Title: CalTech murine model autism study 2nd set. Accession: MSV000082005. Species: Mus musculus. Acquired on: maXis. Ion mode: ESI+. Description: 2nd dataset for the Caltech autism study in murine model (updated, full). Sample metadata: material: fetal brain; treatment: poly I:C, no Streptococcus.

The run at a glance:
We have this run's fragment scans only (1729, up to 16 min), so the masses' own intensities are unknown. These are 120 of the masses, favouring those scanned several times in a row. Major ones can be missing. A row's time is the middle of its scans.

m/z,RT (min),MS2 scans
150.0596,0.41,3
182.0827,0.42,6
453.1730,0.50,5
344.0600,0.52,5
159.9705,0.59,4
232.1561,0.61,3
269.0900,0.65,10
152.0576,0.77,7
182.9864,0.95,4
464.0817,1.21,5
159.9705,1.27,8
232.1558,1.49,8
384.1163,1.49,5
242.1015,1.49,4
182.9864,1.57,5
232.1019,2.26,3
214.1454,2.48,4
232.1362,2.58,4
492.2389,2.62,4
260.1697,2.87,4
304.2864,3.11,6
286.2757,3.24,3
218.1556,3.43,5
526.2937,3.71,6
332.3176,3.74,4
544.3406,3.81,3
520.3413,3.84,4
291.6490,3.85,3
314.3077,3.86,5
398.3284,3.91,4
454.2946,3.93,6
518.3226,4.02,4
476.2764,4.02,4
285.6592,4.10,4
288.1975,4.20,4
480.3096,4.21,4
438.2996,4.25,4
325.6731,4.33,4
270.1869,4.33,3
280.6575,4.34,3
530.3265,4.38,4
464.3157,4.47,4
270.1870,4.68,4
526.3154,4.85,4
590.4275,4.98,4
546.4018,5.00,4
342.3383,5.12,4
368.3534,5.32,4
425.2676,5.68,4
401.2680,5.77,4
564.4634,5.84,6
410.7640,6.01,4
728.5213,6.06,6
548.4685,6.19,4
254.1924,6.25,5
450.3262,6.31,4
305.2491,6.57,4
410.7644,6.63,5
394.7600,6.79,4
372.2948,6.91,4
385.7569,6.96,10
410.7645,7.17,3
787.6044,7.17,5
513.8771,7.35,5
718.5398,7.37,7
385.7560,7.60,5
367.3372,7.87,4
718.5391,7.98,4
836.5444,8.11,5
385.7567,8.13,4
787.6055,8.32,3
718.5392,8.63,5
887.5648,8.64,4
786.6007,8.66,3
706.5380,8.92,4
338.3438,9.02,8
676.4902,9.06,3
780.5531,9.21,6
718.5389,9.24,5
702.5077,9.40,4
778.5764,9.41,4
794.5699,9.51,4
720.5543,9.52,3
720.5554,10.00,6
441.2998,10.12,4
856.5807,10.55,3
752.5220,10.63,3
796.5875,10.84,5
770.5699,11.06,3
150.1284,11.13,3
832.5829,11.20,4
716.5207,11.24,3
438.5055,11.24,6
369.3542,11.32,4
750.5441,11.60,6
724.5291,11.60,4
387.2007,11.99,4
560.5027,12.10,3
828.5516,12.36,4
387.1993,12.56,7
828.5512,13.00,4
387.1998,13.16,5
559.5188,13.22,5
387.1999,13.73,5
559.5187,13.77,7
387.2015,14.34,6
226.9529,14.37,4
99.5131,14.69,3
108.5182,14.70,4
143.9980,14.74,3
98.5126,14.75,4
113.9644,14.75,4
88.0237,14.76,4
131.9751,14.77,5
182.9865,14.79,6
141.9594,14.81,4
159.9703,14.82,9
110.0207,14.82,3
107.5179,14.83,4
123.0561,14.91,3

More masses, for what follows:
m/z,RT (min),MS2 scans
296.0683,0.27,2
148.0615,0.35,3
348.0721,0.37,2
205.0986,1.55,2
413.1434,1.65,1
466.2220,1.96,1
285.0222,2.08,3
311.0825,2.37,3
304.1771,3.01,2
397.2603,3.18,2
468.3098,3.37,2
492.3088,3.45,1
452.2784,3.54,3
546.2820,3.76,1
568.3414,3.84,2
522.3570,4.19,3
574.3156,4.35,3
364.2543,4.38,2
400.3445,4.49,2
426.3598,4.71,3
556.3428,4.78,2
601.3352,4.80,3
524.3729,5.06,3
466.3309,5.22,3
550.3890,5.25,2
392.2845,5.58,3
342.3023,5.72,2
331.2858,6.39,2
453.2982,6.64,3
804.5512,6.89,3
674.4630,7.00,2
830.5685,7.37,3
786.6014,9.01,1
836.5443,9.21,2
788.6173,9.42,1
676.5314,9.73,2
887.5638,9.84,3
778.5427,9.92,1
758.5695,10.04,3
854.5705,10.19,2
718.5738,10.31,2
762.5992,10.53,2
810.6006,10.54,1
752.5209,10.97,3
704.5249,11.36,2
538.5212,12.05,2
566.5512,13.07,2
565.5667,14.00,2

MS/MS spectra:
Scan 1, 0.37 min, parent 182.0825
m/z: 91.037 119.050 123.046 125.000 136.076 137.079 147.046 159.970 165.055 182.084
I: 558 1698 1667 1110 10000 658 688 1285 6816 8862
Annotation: Tyrosine, C9H11NO3, [M+H]+, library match (level 2). SMILES OC(=O)C(N)Cc1ccc(O)cc1.
Annotated peaks:
- m/z 119.050 C8H7O+ (CH5NO2 lost)
- m/z 123.046 C7H7O2+ (C2H5NO lost)
- m/z 136.076 C8H10NO+ (CH2O2 lost)
- m/z 147.046 C9H7O2+ (H2O + NH3 lost)
- m/z 165.055 C9H9O3+ (NH3 lost)
- m/z 182.084 C9H12NO3+ (precursor)

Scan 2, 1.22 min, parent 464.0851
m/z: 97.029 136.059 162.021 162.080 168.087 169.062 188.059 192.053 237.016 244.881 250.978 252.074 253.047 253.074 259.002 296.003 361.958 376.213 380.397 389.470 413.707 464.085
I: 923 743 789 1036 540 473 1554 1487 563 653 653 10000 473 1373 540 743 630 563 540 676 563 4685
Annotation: Formula C14H18N5O11P, ion [M+H]+. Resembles 2-[[9-[(2S,3S,4R,5R)-3,4-dihydroxy-5-(phosphonooxymethyl)oxolan-2-yl]purin-6-yl]amino]butanedioic acid (O=C(O)CC(Nc1ncnc2c1ncn2C1OC(COP(=O)(O)O)C(O)C1O)C(=O)O) but not peak for peak; possibly an isomer.
Annotated peaks:
- m/z 97.029 C5H5O2+
- m/z 464.085 C14H19N5O11P+ (precursor)

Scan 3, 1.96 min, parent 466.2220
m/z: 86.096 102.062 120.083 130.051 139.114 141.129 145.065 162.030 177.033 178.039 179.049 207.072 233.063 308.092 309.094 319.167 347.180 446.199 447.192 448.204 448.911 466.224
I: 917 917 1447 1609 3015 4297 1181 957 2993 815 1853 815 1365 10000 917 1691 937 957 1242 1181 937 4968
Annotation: Tentatively CCCCCC(O)C(CCO)SCC(NC(=O)CCC(N)C(=O)O)C(=O)NCC(=O)O or a related isomer (C19H35N3O8S, [M+H]+). A better scan would help confirm this. (p = 0.51).
Annotated peaks:
- m/z 86.096 C5H12N+
- m/z 120.083 C8H10N+
- m/z 130.051 C5H8NO3+
- m/z 139.114 C9H15O+
- m/z 141.129 C9H17O+
- m/z 145.065 C10H9O+
- m/z 162.030 C7H4N3O2+
- m/z 233.063 C13H13O2S+
- m/z 308.092 C10H18N3O6S+
- m/z 319.167 C17H23N2O4+
- m/z 347.180 C15H27N2O7+
Chance of each structure for C19H35N3O8S [M+H]+:
- 0.28 CCCCCC(O)C(CCO)SCC(NC(=O)CCC(N)C(=O)O)C(=O)NCC(=O)O
- 0.72 not listed

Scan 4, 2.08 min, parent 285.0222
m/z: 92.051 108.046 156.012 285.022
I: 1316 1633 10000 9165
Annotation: C10H9ClN4O2S, seen as [M+H]+. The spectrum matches Sulfachloropyridazine, c1(N)ccc(S(=O)(=O)Nc2ccc(Cl)nn2)cc1 (MSI level 2).
Annotated peaks:
- m/z 92.051 C6H6N+ from *c1ccc(N)cc1
- m/z 108.046 C6H6NO+
- m/z 156.012 C6H6NO2S+ from *S(=O)(=O)c1ccc(N)cc1
- m/z 285.022 C10H10ClN4O2S+ (precursor)

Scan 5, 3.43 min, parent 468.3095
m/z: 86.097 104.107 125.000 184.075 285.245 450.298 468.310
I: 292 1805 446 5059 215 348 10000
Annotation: [M+H]+ of LPC 14:0, C22H46NO7P (rule-based lipid annotation).
Annotated peaks:
- m/z 86.097 C5H12N+
- m/z 104.107 C5H14NO+
- m/z 125.000 C2H6O4P+
- m/z 184.075 C5H15NO4P+
- m/z 285.245 C17H33O3+
- m/z 450.298 C22H45NO6P+ (H2O lost)
- m/z 468.310 C22H47NO7P+ (precursor)

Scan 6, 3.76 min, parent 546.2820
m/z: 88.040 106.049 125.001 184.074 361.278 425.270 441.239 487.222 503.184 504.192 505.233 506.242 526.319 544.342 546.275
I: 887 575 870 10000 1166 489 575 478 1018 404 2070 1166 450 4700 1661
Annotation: Probably LPS 20:4, C26H44NO9P, as [M+H]+. (p = 0.85).
Annotated peaks:
- m/z 88.040 C3H6NO2+
- m/z 106.049 C3H8NO3+
- m/z 125.001 C2H6O4P+
- m/z 184.074 C5H15NO4P+
- m/z 361.278 C23H37O3+
- m/z 425.270 C20H42O7P+
- m/z 441.239 C23H38O6P+

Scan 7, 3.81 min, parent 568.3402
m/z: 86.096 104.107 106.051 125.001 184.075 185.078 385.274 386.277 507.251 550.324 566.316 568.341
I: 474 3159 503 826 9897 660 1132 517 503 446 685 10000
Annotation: [M+H]+ of LPC 22:6, C30H50NO7P (rule-based lipid annotation).
Annotated peaks:
- m/z 86.096 C5H12N+
- m/z 104.107 C5H14NO+
- m/z 106.051 C3H8NO3+
- m/z 125.001 C2H6O4P+
- m/z 184.075 C5H15NO4P+
- m/z 568.341 C30H51NO7P+ (precursor)

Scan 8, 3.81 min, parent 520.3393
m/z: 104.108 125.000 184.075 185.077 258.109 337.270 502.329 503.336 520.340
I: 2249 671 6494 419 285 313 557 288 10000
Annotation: Lipid: LPC 18:2 (C26H50NO7P, [M+H]+).
Annotated peaks:
- m/z 104.108 C5H14NO+
- m/z 125.000 C2H6O4P+
- m/z 184.075 C5H15NO4P+
- m/z 258.109 C8H21NO6P+
- m/z 502.329 C26H49NO6P+ (H2O lost)
- m/z 520.340 C26H51NO7P+ (precursor)

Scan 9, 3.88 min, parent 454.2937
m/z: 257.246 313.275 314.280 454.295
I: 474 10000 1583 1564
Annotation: LPE 16:0, C21H44NO7P, [M+H]+; lysophosphatidylethanolamine by its class-specific fragments.
Annotated peaks:
- m/z 313.275 C19H37O3+
- m/z 454.295 C21H45NO7P+ (precursor)

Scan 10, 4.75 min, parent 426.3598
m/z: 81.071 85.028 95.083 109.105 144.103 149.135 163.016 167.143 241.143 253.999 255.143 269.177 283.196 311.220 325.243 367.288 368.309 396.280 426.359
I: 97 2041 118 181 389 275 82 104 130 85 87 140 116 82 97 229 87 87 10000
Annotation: acylcarnitine; CAR 18:1; C25H47NO4; [M+H]+.
Annotated peaks:
- m/z 81.071 C6H9+
- m/z 85.028 C4H5O2+
- m/z 144.103 C7H14NO2+
- m/z 167.143 C11H19O+
- m/z 241.143 C13H21O4+
- m/z 269.177 C15H25O4+
- m/z 311.220 C18H31O4+
- m/z 367.288 C22H39O4+ (C3H9N lost)
- m/z 426.359 C25H48NO4+ (precursor)

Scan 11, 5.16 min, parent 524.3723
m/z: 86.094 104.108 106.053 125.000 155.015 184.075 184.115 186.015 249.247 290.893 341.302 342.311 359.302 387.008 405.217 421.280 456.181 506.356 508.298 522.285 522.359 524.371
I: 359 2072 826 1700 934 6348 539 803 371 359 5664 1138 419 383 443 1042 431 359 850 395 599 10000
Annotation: LPC 18:0, C26H54NO7P, [M+H]+; lysophosphatidylcholine by its class-specific fragments.
Annotated peaks:
- m/z 104.108 C5H14NO+
- m/z 125.000 C2H6O4P+
- m/z 524.371 C26H55NO7P+ (precursor)

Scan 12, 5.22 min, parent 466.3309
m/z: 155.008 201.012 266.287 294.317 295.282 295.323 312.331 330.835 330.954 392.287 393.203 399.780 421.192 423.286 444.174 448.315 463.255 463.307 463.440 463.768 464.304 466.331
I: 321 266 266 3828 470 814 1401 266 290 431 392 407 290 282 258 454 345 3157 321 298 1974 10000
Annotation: Probably LPE O-18:1, C23H48NO6P, as [M+H]+.

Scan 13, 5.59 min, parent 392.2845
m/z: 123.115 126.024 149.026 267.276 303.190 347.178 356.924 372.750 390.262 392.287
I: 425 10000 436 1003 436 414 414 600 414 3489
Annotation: Tentatively Tau-C18:0, CCCCCCCCCCCCCCCCCC(=O)NCCS(=O)(=O)O or a related isomer (C20H41NO4S, [M+H]+). (p = 0.51).
Annotated peaks:
- m/z 126.024 C2H8NO3S+
- m/z 392.287 C20H42NO4S+ (precursor)

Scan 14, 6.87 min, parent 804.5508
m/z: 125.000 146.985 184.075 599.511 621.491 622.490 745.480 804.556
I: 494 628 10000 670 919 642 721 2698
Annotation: Lipid PC 38:7 (C46H78NO8P, [M+H]+); chains and positions are not fixed. (p = 0.92).
Annotated peaks:
- m/z 125.000 C2H6O4P+
- m/z 146.985 C4H4O4P+
- m/z 599.511 C39H67O4+
- m/z 745.480 C43H70O8P+ (C3H9N lost)
- m/z 804.556 C46H79NO8P+ (precursor)

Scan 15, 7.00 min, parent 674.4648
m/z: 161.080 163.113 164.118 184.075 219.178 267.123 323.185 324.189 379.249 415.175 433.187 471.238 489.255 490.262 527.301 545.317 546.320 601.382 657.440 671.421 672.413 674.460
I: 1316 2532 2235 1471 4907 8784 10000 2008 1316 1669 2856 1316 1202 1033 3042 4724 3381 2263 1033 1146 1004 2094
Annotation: Tentatively CC(C)(C)c1cc(CCC(=O)OCC(CO)(CO)COC(=O)CCc2cc(C(C)(C)C)c(O)c(C(C)(C)C)c2)cc(C(C)(C)C)c1O or a related isomer (C39H60O8, [M+NH4]+). (p = 0.51).
Annotated peaks:
- m/z 163.113 C11H15O+
- m/z 184.075 C12H10NO+
- m/z 267.123 C14H19O5+
- m/z 323.185 C18H27O5+
- m/z 379.249 C22H35O5+
- m/z 433.187 C23H29O8+
- m/z 489.255 C27H37O8+
- m/z 545.317 C31H45O8+
- m/z 601.382 C35H53O8+ (C4H11N lost)
- m/z 657.440 C39H61O8+ (NH3 lost)
- m/z 674.460 C39H64NO8+ (precursor)
Chance of each structure for C39H60O8 [M+NH4]+:
- 0.47 CC(C)(C)c1cc(CCC(=O)OCC(CO)(CO)COC(=O)CCc2cc(C(C)(C)C)c(O)c(C(C)(C)C)c2)cc(C(C)(C)C)c1O
- 0.53 not listed

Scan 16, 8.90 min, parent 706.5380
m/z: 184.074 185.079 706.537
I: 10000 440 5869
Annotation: Level 3: PC 30:0 | C38H76NO8P | [M+H]+.
Annotated peaks:
- m/z 184.074 C5H15NO4P+
- m/z 706.537 C38H77NO8P+ (precursor)

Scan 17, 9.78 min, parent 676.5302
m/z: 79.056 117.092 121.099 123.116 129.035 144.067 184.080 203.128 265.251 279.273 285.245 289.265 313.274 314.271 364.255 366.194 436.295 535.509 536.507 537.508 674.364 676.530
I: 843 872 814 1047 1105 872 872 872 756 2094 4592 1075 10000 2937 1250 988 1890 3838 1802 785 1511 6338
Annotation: Probably PE O-32:1, C37H74NO7P, as [M+H]+. (p = 0.74).
Annotated peaks:
- m/z 79.056 C6H7+
- m/z 117.092 C6H13O2+
- m/z 129.035 C9H5O+
- m/z 144.067 C6H10NO3+
- m/z 203.128 C10H19O4+
- m/z 285.245 C17H33O3+
- m/z 313.274 C19H37O3+
- m/z 314.271 C18H36NO3+
- m/z 535.509 C35H67O3+
- m/z 536.507 C34H66NO3+
- m/z 676.530 C37H75NO7P+ (precursor)

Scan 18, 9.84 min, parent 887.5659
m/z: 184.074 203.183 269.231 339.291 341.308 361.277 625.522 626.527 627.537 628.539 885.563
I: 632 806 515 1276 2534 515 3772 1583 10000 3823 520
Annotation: Tentatively the lipid PI 38:4 (C47H83O13P, [M+H]+). (p = 0.51).
Annotated peaks:
- m/z 339.291 C21H39O3+
- m/z 341.308 C21H41O3+
- m/z 361.277 C23H37O3+
- m/z 627.537 C41H71O4+

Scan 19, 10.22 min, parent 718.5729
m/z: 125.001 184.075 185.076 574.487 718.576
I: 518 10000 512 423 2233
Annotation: Level 3: PC O-32:1 | C40H80NO7P | [M+H]+.
Annotated peaks:
- m/z 125.001 C2H6O4P+
- m/z 718.576 C40H81NO7P+ (precursor)

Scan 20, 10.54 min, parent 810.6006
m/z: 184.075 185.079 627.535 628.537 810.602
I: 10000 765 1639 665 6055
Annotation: phosphatidylcholine; PC 38:4; C46H84NO8P; [M+H]+. Only the total of carbons and double bonds is known.
Annotated peaks:
- m/z 184.075 C5H15NO4P+
- m/z 810.602 C46H85NO8P+ (precursor)

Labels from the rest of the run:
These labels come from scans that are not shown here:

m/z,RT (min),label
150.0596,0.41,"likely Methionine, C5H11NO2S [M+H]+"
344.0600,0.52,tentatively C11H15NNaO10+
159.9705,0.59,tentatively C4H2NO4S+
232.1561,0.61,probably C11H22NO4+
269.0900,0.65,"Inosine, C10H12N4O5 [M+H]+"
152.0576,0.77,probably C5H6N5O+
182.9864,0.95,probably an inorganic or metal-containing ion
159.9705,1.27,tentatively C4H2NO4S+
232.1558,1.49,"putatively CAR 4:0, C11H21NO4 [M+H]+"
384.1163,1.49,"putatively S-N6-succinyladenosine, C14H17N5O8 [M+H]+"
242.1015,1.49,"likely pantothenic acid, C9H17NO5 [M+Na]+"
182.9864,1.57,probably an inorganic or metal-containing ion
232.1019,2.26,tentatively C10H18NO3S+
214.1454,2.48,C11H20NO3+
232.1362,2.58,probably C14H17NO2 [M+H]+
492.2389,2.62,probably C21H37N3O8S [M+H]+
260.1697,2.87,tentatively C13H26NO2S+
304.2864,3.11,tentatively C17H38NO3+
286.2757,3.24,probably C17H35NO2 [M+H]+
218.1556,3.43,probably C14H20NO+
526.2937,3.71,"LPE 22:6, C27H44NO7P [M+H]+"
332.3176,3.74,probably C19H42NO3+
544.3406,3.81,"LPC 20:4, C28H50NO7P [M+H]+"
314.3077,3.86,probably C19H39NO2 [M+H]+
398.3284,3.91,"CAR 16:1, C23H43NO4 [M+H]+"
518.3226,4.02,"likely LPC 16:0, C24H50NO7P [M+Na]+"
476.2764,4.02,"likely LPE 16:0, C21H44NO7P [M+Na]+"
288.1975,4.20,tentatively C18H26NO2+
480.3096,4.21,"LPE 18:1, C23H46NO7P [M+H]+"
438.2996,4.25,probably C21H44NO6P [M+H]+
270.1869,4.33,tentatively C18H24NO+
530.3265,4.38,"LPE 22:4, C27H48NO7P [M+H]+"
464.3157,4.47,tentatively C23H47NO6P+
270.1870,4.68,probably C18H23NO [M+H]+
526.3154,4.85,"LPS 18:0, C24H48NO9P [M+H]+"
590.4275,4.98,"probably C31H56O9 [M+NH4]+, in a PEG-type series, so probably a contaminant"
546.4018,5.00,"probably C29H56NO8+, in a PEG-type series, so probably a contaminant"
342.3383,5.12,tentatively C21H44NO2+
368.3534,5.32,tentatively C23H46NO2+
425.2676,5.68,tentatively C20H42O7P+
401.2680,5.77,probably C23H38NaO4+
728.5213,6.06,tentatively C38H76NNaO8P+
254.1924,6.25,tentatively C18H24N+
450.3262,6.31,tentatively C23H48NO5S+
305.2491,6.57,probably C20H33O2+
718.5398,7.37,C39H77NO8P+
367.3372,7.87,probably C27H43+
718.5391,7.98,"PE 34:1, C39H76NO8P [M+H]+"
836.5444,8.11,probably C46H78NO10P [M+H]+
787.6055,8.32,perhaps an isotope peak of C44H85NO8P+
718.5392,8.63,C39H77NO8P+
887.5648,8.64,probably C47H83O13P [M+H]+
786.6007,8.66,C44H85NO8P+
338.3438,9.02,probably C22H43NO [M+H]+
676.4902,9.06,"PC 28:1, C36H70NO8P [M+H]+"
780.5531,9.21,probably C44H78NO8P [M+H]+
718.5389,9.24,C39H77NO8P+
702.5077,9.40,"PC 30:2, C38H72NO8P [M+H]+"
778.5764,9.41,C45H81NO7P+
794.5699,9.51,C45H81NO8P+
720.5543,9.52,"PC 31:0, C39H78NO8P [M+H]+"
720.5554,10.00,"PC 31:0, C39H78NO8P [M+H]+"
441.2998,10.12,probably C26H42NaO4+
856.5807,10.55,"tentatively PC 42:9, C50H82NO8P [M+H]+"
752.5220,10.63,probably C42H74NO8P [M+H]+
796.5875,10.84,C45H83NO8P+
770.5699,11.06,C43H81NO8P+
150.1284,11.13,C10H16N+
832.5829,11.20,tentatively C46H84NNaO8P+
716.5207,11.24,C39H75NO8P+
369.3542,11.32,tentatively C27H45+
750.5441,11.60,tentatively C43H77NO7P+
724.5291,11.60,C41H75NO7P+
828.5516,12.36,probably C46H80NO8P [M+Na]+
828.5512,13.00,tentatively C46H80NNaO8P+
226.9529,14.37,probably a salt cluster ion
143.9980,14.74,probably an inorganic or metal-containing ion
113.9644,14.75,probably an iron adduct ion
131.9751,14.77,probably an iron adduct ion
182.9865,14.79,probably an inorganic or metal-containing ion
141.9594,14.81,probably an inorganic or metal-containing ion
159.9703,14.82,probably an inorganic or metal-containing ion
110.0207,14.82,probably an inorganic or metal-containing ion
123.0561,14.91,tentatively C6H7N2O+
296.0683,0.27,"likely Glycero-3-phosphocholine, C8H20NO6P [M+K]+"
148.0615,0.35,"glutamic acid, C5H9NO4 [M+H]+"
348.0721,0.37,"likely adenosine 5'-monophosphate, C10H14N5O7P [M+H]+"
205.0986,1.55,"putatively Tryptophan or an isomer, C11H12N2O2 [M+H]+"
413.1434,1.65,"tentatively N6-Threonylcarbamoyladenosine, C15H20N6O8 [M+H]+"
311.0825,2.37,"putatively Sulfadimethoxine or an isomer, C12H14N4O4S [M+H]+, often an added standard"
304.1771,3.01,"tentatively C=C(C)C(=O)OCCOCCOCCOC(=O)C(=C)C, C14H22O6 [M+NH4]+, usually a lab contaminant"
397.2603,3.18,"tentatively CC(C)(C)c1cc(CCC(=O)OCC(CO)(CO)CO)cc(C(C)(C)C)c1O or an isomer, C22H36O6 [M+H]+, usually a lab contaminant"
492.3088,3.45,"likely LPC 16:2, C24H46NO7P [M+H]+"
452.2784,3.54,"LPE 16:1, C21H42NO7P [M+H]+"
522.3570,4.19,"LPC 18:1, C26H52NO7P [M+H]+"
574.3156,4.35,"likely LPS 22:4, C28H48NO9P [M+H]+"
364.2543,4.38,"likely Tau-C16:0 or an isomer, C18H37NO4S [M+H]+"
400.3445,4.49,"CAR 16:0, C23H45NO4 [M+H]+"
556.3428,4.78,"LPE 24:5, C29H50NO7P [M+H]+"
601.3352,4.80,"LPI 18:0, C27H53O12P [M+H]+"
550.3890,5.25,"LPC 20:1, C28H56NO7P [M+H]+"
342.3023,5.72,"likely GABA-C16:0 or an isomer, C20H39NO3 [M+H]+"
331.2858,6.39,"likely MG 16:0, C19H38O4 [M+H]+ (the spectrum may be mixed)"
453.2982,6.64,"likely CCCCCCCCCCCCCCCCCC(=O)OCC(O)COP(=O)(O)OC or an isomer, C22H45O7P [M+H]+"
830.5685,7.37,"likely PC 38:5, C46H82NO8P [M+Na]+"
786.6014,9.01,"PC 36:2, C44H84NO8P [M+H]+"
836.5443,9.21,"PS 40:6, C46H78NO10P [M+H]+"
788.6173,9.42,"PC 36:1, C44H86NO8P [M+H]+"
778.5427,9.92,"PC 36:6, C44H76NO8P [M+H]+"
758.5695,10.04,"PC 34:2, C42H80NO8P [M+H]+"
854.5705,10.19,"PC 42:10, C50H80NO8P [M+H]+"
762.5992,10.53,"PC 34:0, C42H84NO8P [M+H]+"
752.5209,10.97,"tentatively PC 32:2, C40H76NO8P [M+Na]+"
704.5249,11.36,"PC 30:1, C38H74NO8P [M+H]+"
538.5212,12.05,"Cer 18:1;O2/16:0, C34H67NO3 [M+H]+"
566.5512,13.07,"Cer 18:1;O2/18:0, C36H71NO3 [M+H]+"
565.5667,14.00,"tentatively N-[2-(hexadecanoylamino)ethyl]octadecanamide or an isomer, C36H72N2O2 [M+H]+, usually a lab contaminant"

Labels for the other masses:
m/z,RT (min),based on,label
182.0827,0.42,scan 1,"putatively Tyrosine, C9H11NO3 [M+H]+"
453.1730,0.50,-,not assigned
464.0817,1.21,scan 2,"tentatively 2-[[9-[(2S,3S,4R,5R)-3,4-dihydroxy-5-(phosphonooxymethyl)oxolan-2-yl]purin-6-yl]amino]butanedioic acid or an isomer, C14H18N5O11P [M+H]+"
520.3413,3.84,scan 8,"LPC 18:2, C26H50NO7P [M+H]+"
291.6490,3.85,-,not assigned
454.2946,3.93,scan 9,"LPE 16:0, C21H44NO7P [M+H]+"
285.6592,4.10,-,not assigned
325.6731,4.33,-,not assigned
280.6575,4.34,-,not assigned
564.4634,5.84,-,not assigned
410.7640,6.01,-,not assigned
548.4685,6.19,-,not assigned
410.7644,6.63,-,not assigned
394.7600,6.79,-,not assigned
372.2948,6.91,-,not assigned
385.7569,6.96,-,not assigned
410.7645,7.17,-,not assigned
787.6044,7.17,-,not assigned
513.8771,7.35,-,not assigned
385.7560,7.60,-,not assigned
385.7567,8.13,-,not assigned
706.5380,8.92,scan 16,"PC 30:0, C38H76NO8P [M+H]+"
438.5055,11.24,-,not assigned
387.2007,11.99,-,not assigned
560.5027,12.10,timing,probably [M+Na]+ of the molecule that gives 538.5212 (Cer 18:1;O2/16:0)
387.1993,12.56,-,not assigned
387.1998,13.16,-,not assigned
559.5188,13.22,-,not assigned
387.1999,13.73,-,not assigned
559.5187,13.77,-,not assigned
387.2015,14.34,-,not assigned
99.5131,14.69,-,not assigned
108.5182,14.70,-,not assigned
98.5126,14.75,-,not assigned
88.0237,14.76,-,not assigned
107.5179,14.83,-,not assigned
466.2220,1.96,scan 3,"tentatively CCCCCC(O)C(CCO)SCC(NC(=O)CCC(N)C(=O)O)C(=O)NCC(=O)O or an isomer, C19H35N3O8S [M+H]+"
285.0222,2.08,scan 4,"putatively Sulfachloropyridazine, C10H9ClN4O2S [M+H]+, often an added standard"
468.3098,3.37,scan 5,"LPC 14:0, C22H46NO7P [M+H]+"
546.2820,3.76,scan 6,"likely LPS 20:4, C26H44NO9P [M+H]+"
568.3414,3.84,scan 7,"LPC 22:6, C30H50NO7P [M+H]+"
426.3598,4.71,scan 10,"CAR 18:1, C25H47NO4 [M+H]+"
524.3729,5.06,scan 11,"LPC 18:0, C26H54NO7P [M+H]+"
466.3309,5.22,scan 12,"likely LPE O-18:1, C23H48NO6P [M+H]+"
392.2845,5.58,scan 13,"tentatively Tau-C18:0 or an isomer, C20H41NO4S [M+H]+"
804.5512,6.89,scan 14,"PC 38:7, C46H78NO8P [M+H]+"
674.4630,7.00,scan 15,"tentatively CC(C)(C)c1cc(CCC(=O)OCC(CO)(CO)COC(=O)CCc2cc(C(C)(C)C)c(O)c(C(C)(C)C)c2)cc(C(C)(C)C)c1O or an isomer, C39H60O8 [M+NH4]+, usually a lab contaminant"
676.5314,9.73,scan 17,"likely PE O-32:1, C37H74NO7P [M+H]+"
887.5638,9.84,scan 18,"tentatively PI 38:4, C47H83O13P [M+H]+"
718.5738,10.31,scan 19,"PC O-32:1, C40H80NO7P [M+H]+"
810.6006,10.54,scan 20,"PC 38:4, C46H84NO8P [M+H]+"

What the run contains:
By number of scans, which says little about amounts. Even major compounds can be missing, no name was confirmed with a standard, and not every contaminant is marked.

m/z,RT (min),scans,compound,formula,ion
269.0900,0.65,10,Inosine,C10H12N4O5,[M+H]+
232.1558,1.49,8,putatively CAR 4:0,C11H21NO4,[M+H]+
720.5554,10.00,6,PC 31:0,C39H78NO8P,[M+H]+
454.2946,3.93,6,LPE 16:0,C21H44NO7P,[M+H]+
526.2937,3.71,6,LPE 22:6,C27H44NO7P,[M+H]+
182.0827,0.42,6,putatively Tyrosine,C9H11NO3,[M+H]+
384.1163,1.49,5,putatively S-N6-succinyladenosine,C14H17N5O8,[M+H]+
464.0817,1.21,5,"tentatively 2-[[9-[(2S,3S,4R,5R)-3,4-dihydroxy-5-(phosphonooxymethyl)oxolan-2-yl]purin-6-yl]amino]butanedioic acid or an isomer",C14H18N5O11P,[M+H]+
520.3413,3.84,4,LPC 18:2,C26H50NO7P,[M+H]+
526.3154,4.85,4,LPS 18:0,C24H48NO9P,[M+H]+
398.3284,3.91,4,CAR 16:1,C23H43NO4,[M+H]+
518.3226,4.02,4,likely LPC 16:0,C24H50NO7P,[M+Na]+
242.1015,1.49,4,likely pantothenic acid,C9H17NO5,[M+Na]+
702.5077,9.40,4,PC 30:2,C38H72NO8P,[M+H]+
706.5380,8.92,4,PC 30:0,C38H76NO8P,[M+H]+
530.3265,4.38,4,LPE 22:4,C27H48NO7P,[M+H]+
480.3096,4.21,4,LPE 18:1,C23H46NO7P,[M+H]+
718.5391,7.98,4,PE 34:1,C39H76NO8P,[M+H]+
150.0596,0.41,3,likely Methionine,C5H11NO2S,[M+H]+
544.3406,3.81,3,LPC 20:4,C28H50NO7P,[M+H]+
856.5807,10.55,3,tentatively PC 42:9,C50H82NO8P,[M+H]+
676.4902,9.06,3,PC 28:1,C36H70NO8P,[M+H]+
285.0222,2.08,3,"putatively Sulfachloropyridazine, often an added standard",C10H9ClN4O2S,[M+H]+
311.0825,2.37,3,"putatively Sulfadimethoxine or an isomer, often an added standard",C12H14N4O4S,[M+H]+
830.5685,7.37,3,likely PC 38:5,C46H82NO8P,[M+Na]+
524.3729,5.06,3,LPC 18:0,C26H54NO7P,[M+H]+
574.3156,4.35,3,likely LPS 22:4,C28H48NO9P,[M+H]+
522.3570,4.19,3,LPC 18:1,C26H52NO7P,[M+H]+
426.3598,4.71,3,CAR 18:1,C25H47NO4,[M+H]+
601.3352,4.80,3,LPI 18:0,C27H53O12P,[M+H]+
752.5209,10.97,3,tentatively PC 32:2,C40H76NO8P,[M+Na]+
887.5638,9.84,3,tentatively PI 38:4,C47H83O13P,[M+H]+
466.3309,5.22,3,likely LPE O-18:1,C23H48NO6P,[M+H]+
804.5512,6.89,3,PC 38:7,C46H78NO8P,[M+H]+
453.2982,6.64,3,likely CCCCCCCCCCCCCCCCCC(=O)OCC(O)COP(=O)(O)OC or an isomer,C22H45O7P,[M+H]+
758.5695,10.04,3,PC 34:2,C42H80NO8P,[M+H]+
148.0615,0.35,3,glutamic acid,C5H9NO4,[M+H]+
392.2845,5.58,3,tentatively Tau-C18:0 or an isomer,C20H41NO4S,[M+H]+
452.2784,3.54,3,LPE 16:1,C21H42NO7P,[M+H]+
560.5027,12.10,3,Cer 18:1;O2/16:0,C34H67NO3,probably [M+Na]+
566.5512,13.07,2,Cer 18:1;O2/18:0,C36H71NO3,[M+H]+
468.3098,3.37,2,LPC 14:0,C22H46NO7P,[M+H]+
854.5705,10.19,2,PC 42:10,C50H80NO8P,[M+H]+
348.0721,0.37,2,likely adenosine 5'-monophosphate,C10H14N5O7P,[M+H]+
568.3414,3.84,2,LPC 22:6,C30H50NO7P,[M+H]+
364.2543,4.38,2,likely Tau-C16:0 or an isomer,C18H37NO4S,[M+H]+
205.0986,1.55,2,putatively Tryptophan or an isomer,C11H12N2O2,[M+H]+
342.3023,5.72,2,likely GABA-C16:0 or an isomer,C20H39NO3,[M+H]+
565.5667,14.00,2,"tentatively N-[2-(hexadecanoylamino)ethyl]octadecanamide or an isomer, usually a lab contaminant",C36H72N2O2,[M+H]+
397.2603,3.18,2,"tentatively CC(C)(C)c1cc(CCC(=O)OCC(CO)(CO)CO)cc(C(C)(C)C)c1O or an isomer, usually a lab contaminant",C22H36O6,[M+H]+
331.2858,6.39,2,likely MG 16:0 (the spectrum may be mixed),C19H38O4,[M+H]+
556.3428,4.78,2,LPE 24:5,C29H50NO7P,[M+H]+
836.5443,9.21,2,PS 40:6,C46H78NO10P,[M+H]+
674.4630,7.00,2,"tentatively CC(C)(C)c1cc(CCC(=O)OCC(CO)(CO)COC(=O)CCc2cc(C(C)(C)C)c(O)c(C(C)(C)C)c2)cc(C(C)(C)C)c1O or an isomer, usually a lab contaminant",C39H60O8,[M+NH4]+
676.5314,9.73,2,likely PE O-32:1,C37H74NO7P,[M+H]+
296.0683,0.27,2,likely Glycero-3-phosphocholine,C8H20NO6P,[M+K]+
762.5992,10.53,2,PC 34:0,C42H84NO8P,[M+H]+
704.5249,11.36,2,PC 30:1,C38H74NO8P,[M+H]+
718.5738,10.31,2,PC O-32:1,C40H80NO7P,[M+H]+
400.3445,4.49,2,CAR 16:0,C23H45NO4,[M+H]+
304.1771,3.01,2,"tentatively C=C(C)C(=O)OCCOCCOCCOC(=O)C(=C)C, usually a lab contaminant",C14H22O6,[M+NH4]+
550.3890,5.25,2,LPC 20:1,C28H56NO7P,[M+H]+
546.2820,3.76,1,likely LPS 20:4,C26H44NO9P,[M+H]+
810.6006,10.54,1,PC 38:4,C46H84NO8P,[M+H]+
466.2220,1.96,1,tentatively CCCCCC(O)C(CCO)SCC(NC(=O)CCC(N)C(=O)O)C(=O)NCC(=O)O or an isomer,C19H35N3O8S,[M+H]+
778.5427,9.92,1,PC 36:6,C44H76NO8P,[M+H]+
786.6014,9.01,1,PC 36:2,C44H84NO8P,[M+H]+
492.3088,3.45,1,likely LPC 16:2,C24H46NO7P,[M+H]+
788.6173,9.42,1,PC 36:1,C44H86NO8P,[M+H]+
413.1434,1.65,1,tentatively N6-Threonylcarbamoyladenosine,C15H20N6O8,[M+H]+